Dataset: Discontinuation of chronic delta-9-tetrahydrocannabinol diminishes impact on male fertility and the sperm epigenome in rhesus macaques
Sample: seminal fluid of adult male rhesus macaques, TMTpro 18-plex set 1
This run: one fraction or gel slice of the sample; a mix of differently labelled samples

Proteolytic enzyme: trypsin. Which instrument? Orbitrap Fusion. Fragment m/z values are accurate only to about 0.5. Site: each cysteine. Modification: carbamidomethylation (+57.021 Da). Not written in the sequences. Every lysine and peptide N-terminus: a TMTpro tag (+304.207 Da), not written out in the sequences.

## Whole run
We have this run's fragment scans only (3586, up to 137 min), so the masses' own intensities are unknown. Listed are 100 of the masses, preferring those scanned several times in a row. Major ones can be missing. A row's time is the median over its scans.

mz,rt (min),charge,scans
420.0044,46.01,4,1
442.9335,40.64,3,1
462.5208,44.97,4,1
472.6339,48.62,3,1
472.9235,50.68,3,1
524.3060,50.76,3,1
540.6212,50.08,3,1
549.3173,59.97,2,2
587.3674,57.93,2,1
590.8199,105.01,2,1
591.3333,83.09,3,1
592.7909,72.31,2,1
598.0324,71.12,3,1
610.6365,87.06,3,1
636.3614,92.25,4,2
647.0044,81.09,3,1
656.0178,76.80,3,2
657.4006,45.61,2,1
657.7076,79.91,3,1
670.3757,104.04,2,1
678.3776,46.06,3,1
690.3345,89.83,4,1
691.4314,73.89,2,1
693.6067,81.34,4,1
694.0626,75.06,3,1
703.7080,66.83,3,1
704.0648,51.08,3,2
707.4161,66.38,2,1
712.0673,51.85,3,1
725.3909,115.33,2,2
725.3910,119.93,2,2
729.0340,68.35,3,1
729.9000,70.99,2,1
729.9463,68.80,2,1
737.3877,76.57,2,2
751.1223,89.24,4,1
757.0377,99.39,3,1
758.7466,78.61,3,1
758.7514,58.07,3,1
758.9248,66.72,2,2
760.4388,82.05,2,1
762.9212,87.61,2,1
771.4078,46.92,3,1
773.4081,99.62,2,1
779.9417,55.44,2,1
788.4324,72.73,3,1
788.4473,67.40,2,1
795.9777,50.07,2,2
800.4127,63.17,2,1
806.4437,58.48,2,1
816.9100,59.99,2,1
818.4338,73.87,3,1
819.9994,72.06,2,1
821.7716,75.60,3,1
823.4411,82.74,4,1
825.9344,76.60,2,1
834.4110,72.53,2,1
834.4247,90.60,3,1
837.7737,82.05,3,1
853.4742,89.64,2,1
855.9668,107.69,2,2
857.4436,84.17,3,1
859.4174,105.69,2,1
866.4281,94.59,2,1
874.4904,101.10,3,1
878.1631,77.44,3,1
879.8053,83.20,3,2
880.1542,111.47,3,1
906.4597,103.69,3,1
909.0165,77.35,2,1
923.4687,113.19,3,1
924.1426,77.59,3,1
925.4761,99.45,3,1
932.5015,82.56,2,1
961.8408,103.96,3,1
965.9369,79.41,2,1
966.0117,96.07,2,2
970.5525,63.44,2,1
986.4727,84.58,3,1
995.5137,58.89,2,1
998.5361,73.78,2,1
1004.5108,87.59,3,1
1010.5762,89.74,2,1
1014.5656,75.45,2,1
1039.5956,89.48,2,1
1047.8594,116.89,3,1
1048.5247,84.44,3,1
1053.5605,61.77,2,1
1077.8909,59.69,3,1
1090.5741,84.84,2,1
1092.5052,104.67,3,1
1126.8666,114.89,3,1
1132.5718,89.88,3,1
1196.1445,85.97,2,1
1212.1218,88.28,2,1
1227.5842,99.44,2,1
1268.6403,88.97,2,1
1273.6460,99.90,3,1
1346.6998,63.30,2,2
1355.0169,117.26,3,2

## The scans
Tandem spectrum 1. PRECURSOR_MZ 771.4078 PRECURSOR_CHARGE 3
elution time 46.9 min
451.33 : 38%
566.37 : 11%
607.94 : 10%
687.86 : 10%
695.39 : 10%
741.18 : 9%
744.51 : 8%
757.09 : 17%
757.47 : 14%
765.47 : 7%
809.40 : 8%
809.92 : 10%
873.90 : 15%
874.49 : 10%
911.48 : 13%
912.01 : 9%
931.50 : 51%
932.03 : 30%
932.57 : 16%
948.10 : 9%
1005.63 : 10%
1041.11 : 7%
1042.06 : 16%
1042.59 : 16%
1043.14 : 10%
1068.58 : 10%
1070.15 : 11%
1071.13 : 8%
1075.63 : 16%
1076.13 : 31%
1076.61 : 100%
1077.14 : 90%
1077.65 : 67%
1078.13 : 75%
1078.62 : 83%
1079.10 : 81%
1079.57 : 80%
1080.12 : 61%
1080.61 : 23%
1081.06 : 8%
Assignment: GESCSLCSKEDK
Confidence: fairly confident
Fragment matches: {"451.33": "y1+", "566.37": "y2+", "607.94": "y5++ or y10+++", "687.86": "y6++", "695.39": "y3+", "744.51": "y7++", "765.47": "precursor-H2O+++", "809.40": "b9++", "873.90": "b10++", "911.48": "y10++", "931.50": "b11++"}

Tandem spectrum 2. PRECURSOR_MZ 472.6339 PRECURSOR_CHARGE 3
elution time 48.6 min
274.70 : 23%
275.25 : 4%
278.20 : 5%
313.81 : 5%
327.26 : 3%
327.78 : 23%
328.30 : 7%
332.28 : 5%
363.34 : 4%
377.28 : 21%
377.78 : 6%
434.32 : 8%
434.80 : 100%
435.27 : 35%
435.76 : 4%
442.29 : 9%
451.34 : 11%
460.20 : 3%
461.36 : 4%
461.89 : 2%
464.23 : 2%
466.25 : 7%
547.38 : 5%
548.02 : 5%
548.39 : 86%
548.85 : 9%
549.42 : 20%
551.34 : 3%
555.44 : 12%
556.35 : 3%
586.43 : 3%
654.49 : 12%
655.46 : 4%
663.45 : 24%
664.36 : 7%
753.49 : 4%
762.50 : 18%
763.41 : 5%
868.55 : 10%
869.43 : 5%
Assignment: HIVVDPK
Confidence: confident
Fragment matches: {"274.70": "y2++", "278.20": "b2++", "327.78": "b3++", "332.28": "y3++", "377.28": "b4++", "434.32": "y1-NH3+", "434.80": "b5++", "442.29": "b1+", "451.34": "y1+", "548.39": "y2+", "555.44": "b2+", "556.35": "b2+ M+1", "654.49": "b3+", "655.46": "b3+ M+1", "663.45": "y3+", "664.36": "y3+ M+1", "753.49": "b4+", "762.50": "y4+", "763.41": "y4+ M+1", "868.55": "b5+", "869.43": "b5+ M+1"}

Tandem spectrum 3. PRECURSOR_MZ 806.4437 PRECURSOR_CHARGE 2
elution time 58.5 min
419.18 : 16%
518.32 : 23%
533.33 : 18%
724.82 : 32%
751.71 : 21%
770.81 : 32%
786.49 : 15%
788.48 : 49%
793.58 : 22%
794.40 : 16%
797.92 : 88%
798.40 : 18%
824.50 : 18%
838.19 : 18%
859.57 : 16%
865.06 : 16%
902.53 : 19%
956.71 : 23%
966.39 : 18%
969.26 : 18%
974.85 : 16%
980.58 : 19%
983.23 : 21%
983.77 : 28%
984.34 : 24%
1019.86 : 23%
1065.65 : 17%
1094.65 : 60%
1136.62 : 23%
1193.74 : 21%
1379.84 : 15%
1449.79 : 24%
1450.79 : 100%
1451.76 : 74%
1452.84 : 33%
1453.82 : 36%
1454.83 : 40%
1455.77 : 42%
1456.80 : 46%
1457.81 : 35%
Assignment: NVNGVNYASITR
Confidence: confident
Fragment matches: {"419.18": "b1+", "518.32": "b2+", "788.48": "b5+", "824.50": "y7+", "902.53": "b6+", "980.58": "y9+", "1065.65": "b7+", "1094.65": "y10+", "1136.62": "b8+", "1193.74": "y11+"}

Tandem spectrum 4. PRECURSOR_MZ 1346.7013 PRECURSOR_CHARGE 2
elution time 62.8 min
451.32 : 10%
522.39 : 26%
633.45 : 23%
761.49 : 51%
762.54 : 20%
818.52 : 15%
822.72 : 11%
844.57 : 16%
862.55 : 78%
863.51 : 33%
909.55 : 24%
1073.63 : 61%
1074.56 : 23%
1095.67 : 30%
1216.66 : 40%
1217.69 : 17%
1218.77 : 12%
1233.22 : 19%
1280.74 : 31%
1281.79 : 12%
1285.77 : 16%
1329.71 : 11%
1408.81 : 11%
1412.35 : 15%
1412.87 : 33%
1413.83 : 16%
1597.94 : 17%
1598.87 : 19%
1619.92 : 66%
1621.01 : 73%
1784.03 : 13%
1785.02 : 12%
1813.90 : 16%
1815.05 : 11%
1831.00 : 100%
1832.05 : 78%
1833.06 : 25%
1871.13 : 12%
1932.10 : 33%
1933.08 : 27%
Assignment: SQIQTPNPNQGQWSGQN[+0.9840]AK
Confidence: leaning
Could also be: SQIQTPNPNQGQWSGQ[+0.9840]NAK, doubtful
Fragment matches (top candidate): {"451.32": "y1+", "522.39": "y2+", "633.45": "b3+", "761.49": "b4+", "762.54": "b4+ M+1", "822.72": "y5+", "844.57": "b5-H2O+", "862.55": "b5+", "863.51": "b5+ M+1", "909.55": "y6+", "1073.63": "b7+", "1074.56": "b7+ M+1", "1095.67": "y7+", "1280.74": "y9+", "1281.79": "y9+ M+1", "1408.81": "y10+", "1412.87": "b10+", "1413.83": "b10+ M+1", "1597.94": "b12+", "1598.87": "b12+ M+1", "1619.92": "y12+", "1621.01": "y12+ M+1", "1784.03": "b13+", "1785.02": "b13+ M+1", "1813.90": "y14-NH3+", "1815.05": "y14-NH3+ M+1", "1831.00": "y14+", "1832.05": "y14+ M+1", "1871.13": "b14+", "1932.10": "y15+", "1933.08": "y15+ M+1"}

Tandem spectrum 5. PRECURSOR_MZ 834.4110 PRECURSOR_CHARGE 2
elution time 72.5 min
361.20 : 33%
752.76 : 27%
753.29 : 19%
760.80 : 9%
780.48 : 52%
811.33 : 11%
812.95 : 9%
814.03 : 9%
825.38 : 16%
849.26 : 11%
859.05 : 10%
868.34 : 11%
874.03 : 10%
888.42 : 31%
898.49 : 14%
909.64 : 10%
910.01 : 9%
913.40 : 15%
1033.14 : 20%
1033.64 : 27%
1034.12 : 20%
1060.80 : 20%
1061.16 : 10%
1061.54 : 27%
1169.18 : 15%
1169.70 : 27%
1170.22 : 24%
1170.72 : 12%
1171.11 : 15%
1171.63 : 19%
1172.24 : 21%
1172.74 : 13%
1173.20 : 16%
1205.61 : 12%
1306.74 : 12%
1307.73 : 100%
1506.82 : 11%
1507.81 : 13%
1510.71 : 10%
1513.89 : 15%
Assignment: GTGPYPPSMDWR
Confidence: fairly confident
Fragment matches: {"361.20": "y2+", "780.48": "b5+", "825.38": "precursor-H2O++", "888.42": "y7+", "1033.64": "a8+", "1061.54": "b8+", "1205.61": "y10+", "1306.74": "y11+", "1307.73": "b10+"}

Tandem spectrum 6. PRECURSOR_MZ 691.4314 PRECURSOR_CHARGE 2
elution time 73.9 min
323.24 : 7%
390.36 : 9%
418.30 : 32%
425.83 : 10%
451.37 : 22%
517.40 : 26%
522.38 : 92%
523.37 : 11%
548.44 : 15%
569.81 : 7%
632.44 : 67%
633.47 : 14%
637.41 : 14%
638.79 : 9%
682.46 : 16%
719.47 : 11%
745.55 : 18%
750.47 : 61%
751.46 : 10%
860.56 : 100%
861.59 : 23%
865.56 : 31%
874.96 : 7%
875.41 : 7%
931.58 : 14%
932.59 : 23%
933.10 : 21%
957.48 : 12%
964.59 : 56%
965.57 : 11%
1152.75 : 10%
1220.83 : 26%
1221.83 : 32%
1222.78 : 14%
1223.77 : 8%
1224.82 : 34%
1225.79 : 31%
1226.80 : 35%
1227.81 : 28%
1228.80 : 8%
Assignment: IVDLDAK
Confidence: confident
Fragment matches: {"390.36": "a1+", "418.30": "b1+", "451.37": "y1+", "517.40": "b2+", "522.38": "y2+", "523.37": "y2+ M+1", "632.44": "b3+", "633.47": "b3+ M+1", "637.41": "y3+", "682.46": "precursor-H2O++", "745.55": "b4+", "750.47": "y4+", "751.46": "y4+ M+1", "860.56": "b5+", "861.59": "b5+ M+1", "865.56": "y5+", "931.58": "b6+", "964.59": "y6+", "965.57": "y6+ M+1"}

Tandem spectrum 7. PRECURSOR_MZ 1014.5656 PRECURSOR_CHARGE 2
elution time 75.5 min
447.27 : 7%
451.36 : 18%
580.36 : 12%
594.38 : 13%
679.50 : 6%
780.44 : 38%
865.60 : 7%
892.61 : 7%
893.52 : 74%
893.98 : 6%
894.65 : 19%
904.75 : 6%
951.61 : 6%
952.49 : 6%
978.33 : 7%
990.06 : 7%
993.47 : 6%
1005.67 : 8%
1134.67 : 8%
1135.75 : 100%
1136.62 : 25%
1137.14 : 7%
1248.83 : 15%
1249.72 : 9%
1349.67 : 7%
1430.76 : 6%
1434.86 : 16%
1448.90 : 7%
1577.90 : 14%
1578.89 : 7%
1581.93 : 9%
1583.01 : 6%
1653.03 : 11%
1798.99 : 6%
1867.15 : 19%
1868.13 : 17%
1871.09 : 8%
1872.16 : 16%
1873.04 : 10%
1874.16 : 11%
Assignment: AAFGELPSGGGTVEK
Confidence: confident
Fragment matches: {"447.27": "b2+", "451.36": "y1+", "580.36": "y2+", "594.38": "b3+", "679.50": "y3+", "780.44": "b5+ or y4+", "865.60": "a6+", "893.52": "b6+", "951.61": "y7+", "1005.67": "precursor-H2O++", "1134.67": "b9+", "1135.75": "y9+", "1136.62": "y9+ M+1", "1248.83": "y10+ or b11+", "1349.67": "b12+", "1430.76": "b13-H2O+", "1434.86": "y12+", "1448.90": "b13+", "1577.90": "b14+", "1578.89": "b14+ M+1", "1581.93": "y13+", "1583.01": "y13+ M+1", "1653.03": "y14+"}

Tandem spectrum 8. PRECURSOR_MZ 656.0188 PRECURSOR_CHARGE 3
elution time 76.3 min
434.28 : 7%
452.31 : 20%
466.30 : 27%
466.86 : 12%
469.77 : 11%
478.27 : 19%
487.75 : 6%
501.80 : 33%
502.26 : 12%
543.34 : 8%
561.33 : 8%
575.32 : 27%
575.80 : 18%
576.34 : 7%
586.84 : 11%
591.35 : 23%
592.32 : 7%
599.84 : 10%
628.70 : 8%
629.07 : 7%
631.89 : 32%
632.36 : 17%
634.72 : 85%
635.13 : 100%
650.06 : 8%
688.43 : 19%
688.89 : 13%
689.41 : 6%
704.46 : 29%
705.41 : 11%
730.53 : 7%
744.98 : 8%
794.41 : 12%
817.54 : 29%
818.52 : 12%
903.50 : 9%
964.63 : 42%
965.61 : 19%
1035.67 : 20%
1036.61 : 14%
Assignment: QVM[+15.9949]DHAFLLLSSER
Confidence: confident
Fragment matches: {"466.30": "b5++", "478.27": "y4+", "501.80": "b6++", "575.32": "b7++", "586.84": "y10++", "591.35": "y5+", "592.32": "y5+ M+1", "631.89": "b8++", "650.06": "precursor-H2O+++", "688.43": "b9++", "704.46": "y6+", "705.41": "y6+ M+1", "744.98": "b10++", "794.41": "b4+", "817.54": "y7+", "818.52": "y7+ M+1", "903.50": "a5+", "964.63": "y8+", "965.61": "y8+ M+1", "1035.67": "y9+", "1036.61": "y9+ M+1"}

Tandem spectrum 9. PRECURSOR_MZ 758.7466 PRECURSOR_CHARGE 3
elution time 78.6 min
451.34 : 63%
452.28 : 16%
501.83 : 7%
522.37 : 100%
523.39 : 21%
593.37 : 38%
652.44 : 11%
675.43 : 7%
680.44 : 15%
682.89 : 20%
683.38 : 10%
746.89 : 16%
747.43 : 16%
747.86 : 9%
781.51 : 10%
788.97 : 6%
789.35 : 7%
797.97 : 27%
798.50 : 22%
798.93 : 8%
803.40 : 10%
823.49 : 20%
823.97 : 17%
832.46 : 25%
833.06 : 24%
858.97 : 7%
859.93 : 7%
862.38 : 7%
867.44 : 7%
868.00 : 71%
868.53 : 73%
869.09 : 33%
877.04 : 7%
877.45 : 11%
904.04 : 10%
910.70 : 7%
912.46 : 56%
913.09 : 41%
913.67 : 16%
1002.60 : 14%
Assignment: ADALQAGASQFETSAAK
Confidence: confident
Fragment matches: {"451.34": "y1+", "452.28": "y1+ M+1", "501.83": "b8++", "522.37": "y2+", "523.39": "y2+ M+1", "593.37": "y3+", "675.43": "b4+", "680.44": "y4+", "682.89": "b11++", "747.43": "b12++", "781.51": "y5+", "788.97": "b13-H2O++", "797.97": "b13++", "803.40": "b5+", "832.46": "b14-H2O++", "868.00": "b15-H2O++", "877.04": "b15++", "910.70": "y6+", "912.46": "b16++", "1002.60": "b8+"}

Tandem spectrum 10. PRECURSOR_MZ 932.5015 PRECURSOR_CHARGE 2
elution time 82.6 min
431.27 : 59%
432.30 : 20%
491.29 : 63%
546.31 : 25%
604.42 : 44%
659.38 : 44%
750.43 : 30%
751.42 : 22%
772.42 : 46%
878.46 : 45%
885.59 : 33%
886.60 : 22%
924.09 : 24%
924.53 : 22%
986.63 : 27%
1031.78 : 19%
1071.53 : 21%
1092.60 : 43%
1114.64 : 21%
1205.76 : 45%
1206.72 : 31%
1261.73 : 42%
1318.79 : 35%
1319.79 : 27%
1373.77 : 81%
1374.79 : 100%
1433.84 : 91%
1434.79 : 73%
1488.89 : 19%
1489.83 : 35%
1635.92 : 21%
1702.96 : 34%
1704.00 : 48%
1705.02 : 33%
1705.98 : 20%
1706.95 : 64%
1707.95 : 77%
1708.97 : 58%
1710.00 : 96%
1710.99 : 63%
Assignment: ADCVQTLLLDQQR
Confidence: confident
Fragment matches: {"431.27": "y3+", "432.30": "y3+ M+1", "491.29": "b2+", "546.31": "y4+", "659.38": "y5+", "750.43": "b4+", "772.42": "y6+", "878.46": "b5+", "885.59": "y7+", "886.60": "y7+ M+1", "986.63": "y8+", "1092.60": "b7+", "1114.64": "y9+", "1205.76": "b8+", "1206.72": "b8+ M+1", "1318.79": "b9+", "1319.79": "b9+ M+1", "1373.77": "y11+", "1433.84": "b10+", "1434.79": "b10+ M+1", "1488.89": "y12+"}

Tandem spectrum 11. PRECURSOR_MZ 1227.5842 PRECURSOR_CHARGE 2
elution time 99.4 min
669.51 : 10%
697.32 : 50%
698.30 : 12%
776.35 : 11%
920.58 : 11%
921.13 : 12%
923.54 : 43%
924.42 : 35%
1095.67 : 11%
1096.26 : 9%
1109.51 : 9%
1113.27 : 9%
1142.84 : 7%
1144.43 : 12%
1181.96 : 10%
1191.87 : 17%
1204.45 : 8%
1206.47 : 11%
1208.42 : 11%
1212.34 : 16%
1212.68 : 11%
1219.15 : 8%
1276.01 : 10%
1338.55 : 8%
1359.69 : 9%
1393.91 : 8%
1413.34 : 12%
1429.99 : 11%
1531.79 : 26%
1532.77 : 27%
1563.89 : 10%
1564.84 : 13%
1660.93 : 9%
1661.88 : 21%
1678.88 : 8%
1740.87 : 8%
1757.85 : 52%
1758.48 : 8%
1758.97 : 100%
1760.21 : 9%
Assignment: DNYPPGFSYADFGPQFTAR
Confidence: fairly confident
Fragment matches: {"669.51": "a3+", "697.32": "b3+", "698.30": "b3+ M+1", "776.35": "y7+ or b4-H2O+", "920.58": "a6+", "923.54": "y8+", "1095.67": "b7+", "1109.51": "y10+", "1359.69": "y12+", "1531.79": "b11+", "1532.77": "b11+ M+1", "1563.89": "y14+", "1660.93": "y15+", "1661.88": "b12-NH3+", "1678.88": "b12+", "1740.87": "y16-NH3+", "1757.85": "y16+"}

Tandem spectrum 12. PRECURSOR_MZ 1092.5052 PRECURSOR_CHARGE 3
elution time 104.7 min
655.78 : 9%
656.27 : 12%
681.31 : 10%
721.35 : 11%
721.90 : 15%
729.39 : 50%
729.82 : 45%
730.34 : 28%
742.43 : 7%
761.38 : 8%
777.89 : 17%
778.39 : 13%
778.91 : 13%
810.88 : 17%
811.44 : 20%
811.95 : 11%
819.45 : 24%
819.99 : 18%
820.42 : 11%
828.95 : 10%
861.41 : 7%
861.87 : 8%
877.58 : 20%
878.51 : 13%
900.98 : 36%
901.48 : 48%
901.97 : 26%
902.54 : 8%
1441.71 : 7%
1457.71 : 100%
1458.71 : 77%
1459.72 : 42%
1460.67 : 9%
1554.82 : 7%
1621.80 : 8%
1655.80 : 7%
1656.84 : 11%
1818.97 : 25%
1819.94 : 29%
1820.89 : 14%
Assignment: DFNPVCGTDMITYPN[+0.9840]ECTLCMK
Confidence: fairly confident
Fragment matches: {"681.31": "b3+", "721.35": "b10++", "729.39": "y9++", "742.43": "y3+", "761.38": "b4-NH3+", "777.89": "b11++", "778.39": "b4+", "810.88": "y10++", "819.45": "b12-H2O++", "861.87": "y11++", "877.58": "b5+", "878.51": "b5+ M+1", "900.98": "b13-H2O++", "1441.71": "b10+", "1457.71": "y9+", "1458.71": "y9+ M+1", "1554.82": "b11+", "1655.80": "b12+", "1818.97": "b13+", "1819.94": "b13+ M+1"}

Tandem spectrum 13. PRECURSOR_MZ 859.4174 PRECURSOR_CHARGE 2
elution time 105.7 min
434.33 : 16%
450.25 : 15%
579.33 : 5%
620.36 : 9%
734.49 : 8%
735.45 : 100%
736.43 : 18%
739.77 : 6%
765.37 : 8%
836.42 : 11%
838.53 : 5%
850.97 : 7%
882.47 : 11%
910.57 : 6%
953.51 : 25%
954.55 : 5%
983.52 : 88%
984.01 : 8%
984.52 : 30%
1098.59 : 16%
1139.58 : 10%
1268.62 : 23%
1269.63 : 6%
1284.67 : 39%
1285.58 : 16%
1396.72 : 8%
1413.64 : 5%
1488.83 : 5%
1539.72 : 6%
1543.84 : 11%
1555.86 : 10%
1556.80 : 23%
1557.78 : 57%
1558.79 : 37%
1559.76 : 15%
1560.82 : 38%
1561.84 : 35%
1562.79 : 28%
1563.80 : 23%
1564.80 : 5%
Assignment: EWDFAWEQFR
Confidence: confident
Fragment matches: {"434.33": "b1+", "450.25": "y3+", "579.33": "y4+", "620.36": "b2+", "735.45": "b3+", "736.43": "b3+ M+1", "765.37": "y5+", "836.42": "y6+", "882.47": "b4+", "953.51": "b5+", "954.55": "b5+ M+1", "983.52": "y7+", "1098.59": "y8+", "1139.58": "b6+", "1268.62": "b7+", "1269.63": "b7+ M+1", "1284.67": "y9+", "1285.58": "y9+ M+1", "1396.72": "b8+", "1543.84": "b9+"}

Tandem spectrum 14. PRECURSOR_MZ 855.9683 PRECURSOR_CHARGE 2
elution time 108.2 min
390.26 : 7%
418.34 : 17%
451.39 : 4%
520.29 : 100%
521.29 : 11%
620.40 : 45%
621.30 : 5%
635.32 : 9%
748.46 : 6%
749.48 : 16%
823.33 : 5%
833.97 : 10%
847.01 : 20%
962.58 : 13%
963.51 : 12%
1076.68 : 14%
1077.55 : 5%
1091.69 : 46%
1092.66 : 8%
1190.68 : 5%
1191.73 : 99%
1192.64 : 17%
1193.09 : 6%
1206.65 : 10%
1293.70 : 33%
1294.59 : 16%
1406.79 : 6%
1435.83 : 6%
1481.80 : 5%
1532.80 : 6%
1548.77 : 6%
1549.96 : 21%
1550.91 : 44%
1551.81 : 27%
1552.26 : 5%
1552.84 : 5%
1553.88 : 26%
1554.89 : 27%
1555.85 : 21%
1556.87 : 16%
Assignment: LSDETLIDIMTR
Confidence: confident
Fragment matches: {"418.34": "b1+", "520.29": "y4+", "521.29": "y4+ M+1", "620.40": "b3+", "621.30": "b3+ M+1", "635.32": "y5+", "748.46": "y6+", "749.48": "b4+", "847.01": "precursor-H2O++", "962.58": "y8+", "1076.68": "b7+", "1077.55": "b7+ M+1", "1091.69": "y9+", "1092.66": "y9+ M+1", "1191.73": "b8+", "1192.64": "b8+ M+1", "1206.65": "y10+", "1293.70": "y11+", "1294.59": "y11+ M+1", "1435.83": "b10+"}

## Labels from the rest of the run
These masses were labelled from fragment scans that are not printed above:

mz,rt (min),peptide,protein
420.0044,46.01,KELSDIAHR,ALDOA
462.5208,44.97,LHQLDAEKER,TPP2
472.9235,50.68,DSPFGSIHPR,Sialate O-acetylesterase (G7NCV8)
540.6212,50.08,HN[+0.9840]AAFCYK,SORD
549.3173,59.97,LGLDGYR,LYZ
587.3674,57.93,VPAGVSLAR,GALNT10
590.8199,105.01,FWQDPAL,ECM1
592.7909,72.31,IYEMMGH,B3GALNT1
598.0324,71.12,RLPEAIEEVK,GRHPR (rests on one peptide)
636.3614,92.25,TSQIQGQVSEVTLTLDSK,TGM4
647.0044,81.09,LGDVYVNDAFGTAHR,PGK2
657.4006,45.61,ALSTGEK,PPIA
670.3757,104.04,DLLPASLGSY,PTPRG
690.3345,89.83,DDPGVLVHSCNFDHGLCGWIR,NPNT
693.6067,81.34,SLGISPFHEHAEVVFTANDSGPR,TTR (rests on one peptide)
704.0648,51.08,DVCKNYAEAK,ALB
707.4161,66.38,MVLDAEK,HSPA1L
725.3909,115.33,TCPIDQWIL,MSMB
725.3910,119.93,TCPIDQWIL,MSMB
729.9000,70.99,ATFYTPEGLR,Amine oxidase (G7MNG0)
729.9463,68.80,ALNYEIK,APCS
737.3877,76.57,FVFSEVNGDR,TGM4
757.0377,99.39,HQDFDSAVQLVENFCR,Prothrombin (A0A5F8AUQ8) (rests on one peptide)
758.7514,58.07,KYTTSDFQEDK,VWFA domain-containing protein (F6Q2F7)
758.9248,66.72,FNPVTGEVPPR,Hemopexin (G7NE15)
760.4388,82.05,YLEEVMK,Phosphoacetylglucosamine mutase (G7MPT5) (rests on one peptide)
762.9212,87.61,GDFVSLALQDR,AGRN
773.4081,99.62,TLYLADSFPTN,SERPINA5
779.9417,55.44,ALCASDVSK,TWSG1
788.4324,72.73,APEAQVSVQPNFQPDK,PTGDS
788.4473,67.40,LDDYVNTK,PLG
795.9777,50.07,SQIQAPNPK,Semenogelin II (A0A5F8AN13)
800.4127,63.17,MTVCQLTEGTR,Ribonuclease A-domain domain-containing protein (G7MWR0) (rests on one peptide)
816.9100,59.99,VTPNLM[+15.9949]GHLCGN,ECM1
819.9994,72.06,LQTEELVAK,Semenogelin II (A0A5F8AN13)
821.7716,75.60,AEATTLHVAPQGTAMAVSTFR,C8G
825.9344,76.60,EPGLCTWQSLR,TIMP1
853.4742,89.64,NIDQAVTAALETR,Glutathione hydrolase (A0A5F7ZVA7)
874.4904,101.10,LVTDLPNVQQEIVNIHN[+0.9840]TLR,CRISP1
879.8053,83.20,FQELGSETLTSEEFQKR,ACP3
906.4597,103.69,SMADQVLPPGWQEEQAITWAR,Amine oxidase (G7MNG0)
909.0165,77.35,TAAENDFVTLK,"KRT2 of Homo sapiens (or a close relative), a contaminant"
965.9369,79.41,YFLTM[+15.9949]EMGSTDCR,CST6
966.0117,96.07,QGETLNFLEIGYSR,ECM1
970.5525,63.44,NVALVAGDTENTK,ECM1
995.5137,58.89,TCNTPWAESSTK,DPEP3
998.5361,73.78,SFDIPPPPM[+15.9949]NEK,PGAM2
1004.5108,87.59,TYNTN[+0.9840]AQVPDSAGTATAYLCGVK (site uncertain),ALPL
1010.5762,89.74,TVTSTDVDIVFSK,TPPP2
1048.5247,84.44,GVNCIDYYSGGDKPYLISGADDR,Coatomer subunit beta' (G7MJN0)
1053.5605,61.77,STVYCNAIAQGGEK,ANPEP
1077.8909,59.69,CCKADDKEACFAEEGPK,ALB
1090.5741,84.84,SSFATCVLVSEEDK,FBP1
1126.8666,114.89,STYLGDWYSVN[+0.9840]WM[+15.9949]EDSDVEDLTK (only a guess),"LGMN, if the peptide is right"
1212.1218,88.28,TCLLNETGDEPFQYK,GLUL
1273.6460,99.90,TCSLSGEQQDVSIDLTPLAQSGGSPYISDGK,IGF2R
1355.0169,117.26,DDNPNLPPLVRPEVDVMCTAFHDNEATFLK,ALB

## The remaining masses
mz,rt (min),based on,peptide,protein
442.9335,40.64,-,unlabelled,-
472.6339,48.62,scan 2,HIVVDPK,LRP2
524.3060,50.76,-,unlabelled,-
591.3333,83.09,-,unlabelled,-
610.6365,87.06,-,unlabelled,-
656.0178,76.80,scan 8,QVM[+15.9949]DHAFLLLSSER,TGM4
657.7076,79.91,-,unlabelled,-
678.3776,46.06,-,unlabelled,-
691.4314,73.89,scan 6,IVDLDAK,VWFA domain-containing protein (F6Q2F7)
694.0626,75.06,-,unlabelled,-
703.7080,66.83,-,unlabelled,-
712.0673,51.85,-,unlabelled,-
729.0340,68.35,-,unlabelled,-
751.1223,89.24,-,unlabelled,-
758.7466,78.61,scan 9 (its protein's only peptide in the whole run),ADALQAGASQFETSAAK,VAMP2 (rests on one peptide)
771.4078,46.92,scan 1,GESCSLCSKEDK,GLIPR1L1
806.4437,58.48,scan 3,NVNGVNYASITR,CTSZ
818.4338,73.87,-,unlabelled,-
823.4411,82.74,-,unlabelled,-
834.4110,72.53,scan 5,GTGPYPPSMDWR,CTSH
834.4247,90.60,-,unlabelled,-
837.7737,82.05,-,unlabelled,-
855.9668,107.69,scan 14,LSDETLIDIMTR,hexokinase (G7N2A3)
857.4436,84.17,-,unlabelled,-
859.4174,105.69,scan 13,EWDFAWEQFR,ANPEP
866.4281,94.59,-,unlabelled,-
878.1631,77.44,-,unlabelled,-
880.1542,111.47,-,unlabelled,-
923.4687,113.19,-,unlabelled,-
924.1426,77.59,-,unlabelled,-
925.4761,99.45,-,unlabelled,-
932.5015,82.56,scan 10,ADCVQTLLLDQQR,Serotransferrin (F7DHR8)
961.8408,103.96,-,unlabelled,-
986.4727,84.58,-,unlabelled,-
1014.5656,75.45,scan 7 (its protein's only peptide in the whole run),AAFGELPSGGGTVEK,GALM (rests on one peptide)
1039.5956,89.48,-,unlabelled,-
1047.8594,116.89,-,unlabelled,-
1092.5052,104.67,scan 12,DFNPVCGTDMITYPN[+0.9840]ECTLCMK,SPINK2
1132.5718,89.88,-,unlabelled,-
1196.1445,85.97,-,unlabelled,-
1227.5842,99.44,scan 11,DNYPPGFSYADFGPQFTAR,FUCA1
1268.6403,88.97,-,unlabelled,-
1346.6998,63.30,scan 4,SQIQTPNPNQGQWSGQN[+0.9840]AK (site uncertain),SEMG2

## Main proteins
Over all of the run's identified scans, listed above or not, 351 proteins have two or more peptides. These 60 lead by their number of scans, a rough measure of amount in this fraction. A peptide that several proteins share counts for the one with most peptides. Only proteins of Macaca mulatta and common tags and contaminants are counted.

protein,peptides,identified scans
"Protein-glutamine gamma-glutamyltransferase 4 (TGM4, A0A5F8AHV0)",43,150
"Albumin (ALB, Q28522)",36,104
Semenogelin II (A0A5F8AN13),58,100
"Extracellular matrix protein 1 (ECM1, A0A5K1UPK1)",29,59
"Semenogelin-2 (SEMG2, Q95196)",33,50
"Lactotransferrin (LTF, F7BYZ5)",16,39
"Prostaglandin-H2 D-isomerase (PTGDS, F7EEW0)",13,37
"Serpin domain-containing protein (EGK_18506, A0A5K1UMZ5)",11,33
"acid phosphatase (ACP3, F7FVP6)",8,33
"Clusterin (CLU, A0A5F7ZJ02)",7,32
"Serpin family A member 5 (SERPINA5, A0A5F8AF89)",16,31
"NPC intracellular cholesterol transporter 2 (EGK_18376, G7MYT1)",9,31
"Alpha-1-antitrypsin (SERPINA1, F6U0C8)",15,29
"Glutathione hydrolase (LOC700936, A0A5F7ZVA7)",10,23
"Epididymal protein 3B (EDDM3B, F7G6N7)",4,23
"Serotransferrin (TF, F7DHR8)",15,22
"IGHG1*03 (IGHG1, A0AA48P936)",5,22
"Serine peptidase inhibitor, Kunitz type 4 (SPINT4, F7E004)",2,21
"Keratin, type II cytoskeletal 2 epidermal (KRT2, P35908, Homo sapiens), a common contaminant",12,19
"WAP four-disulfide core domain protein 5 (SLPI, A0A5F7ZQ54)",9,19
"Complement C3 (C3, H9EXI6)",16,18
"Lipocalin 2 (LCN2, H9H4D4)",12,18
"Lactoperoxidase (LPO, F7BAC5)",11,18
"Beta-hexosaminidase (HEXB, A0A5F7ZGX4)",10,15
"Complement factor H (CFH, H9H3P6)",11,13
"Prostate-specific antigen (KLK3, P33619)",9,13
"Phosphoglycerate kinase (PGK2, F7H0D2)",7,13
"Keratin, type II cytoskeletal 1 (KRT1, P04264, Homo sapiens), a common contaminant",12,12
"Aminopeptidase (ANPEP, F6VKN1)",11,11
"Heat shock 70 kDa protein 1-like (HSPA1L, F7CZ86)",11,11
"Angiotensin-converting enzyme (ACE, A0A1D5R9B8)",10,11
"Progranulin (GRN, F7HAN1)",10,11
Ig-like domain-containing protein (F7HL06),10,11
"Lysozyme C (LYZ, P30201)",9,11
"hexokinase (EGK_19775, G7N2A3)",9,11
"Ezrin (EZR, F6QSQ3)",7,11
"Hemopexin (EGK_06541, G7NE15)",6,11
"Ribonuclease T2 (RNASET2, F7ASF6)",6,11
"Cystatin-C (CST3, O19092)",10,10
"Complement C2 (C2, F6YJW2)",9,10
"Cation-independent mannose-6-phosphate receptor (IGF2R, F6RDI1)",8,10
"Cysteine-rich secretory protein 1 (CRISP1, Q9XSD3)",7,10
"Lysosomal alpha-glucosidase (GAA, F7AD90)",6,10
"Carboxylic ester hydrolase (CES5A, F7AIM4)",6,10
"Uncharacterized protein (LOC721200, A0A1D5Q2R8)",9,9
"Keratin, type I cytoskeletal 9 (KRT9, P35527, Homo sapiens), a common contaminant",7,9
"Phosphoglycerate mutase (PGAM2, G7MLE5)",7,9
"Galectin-3-binding protein (LGALS3BP, A0A5F8ARF6)",5,9
"Carbonic anhydrase (CA6, F7GGG0)",5,9
"Beta-microseminoprotein (MSMB, P25142)",4,9
"Phosphatidylethanolamine binding protein 4 (PEBP4, F6S0N0)",2,9
"VWFA domain-containing protein (LOC715292, F6Q2F7)",8,8
"Sulfhydryl oxidase (QSOX1, H9YYW9)",8,8
"Complement component C7 (C7, A0A1D5Q0A8)",6,8
"Prosaposin (EGK_19750, G7N278)",6,8
"Legumain (LGMN, G7MZ11)",6,8
Ig-like domain-containing protein (H9H2V9),6,8
"Glyceraldehyde-3-phosphate dehydrogenase (GAPDH, I2CWU4)",5,8
"N-sulfoglucosamine sulfohydrolase (SGSH, F7HHZ9)",4,8
"Serine peptidase inhibitor, Kazal type 2 (SPINK2, A0A5F8AE39)",2,8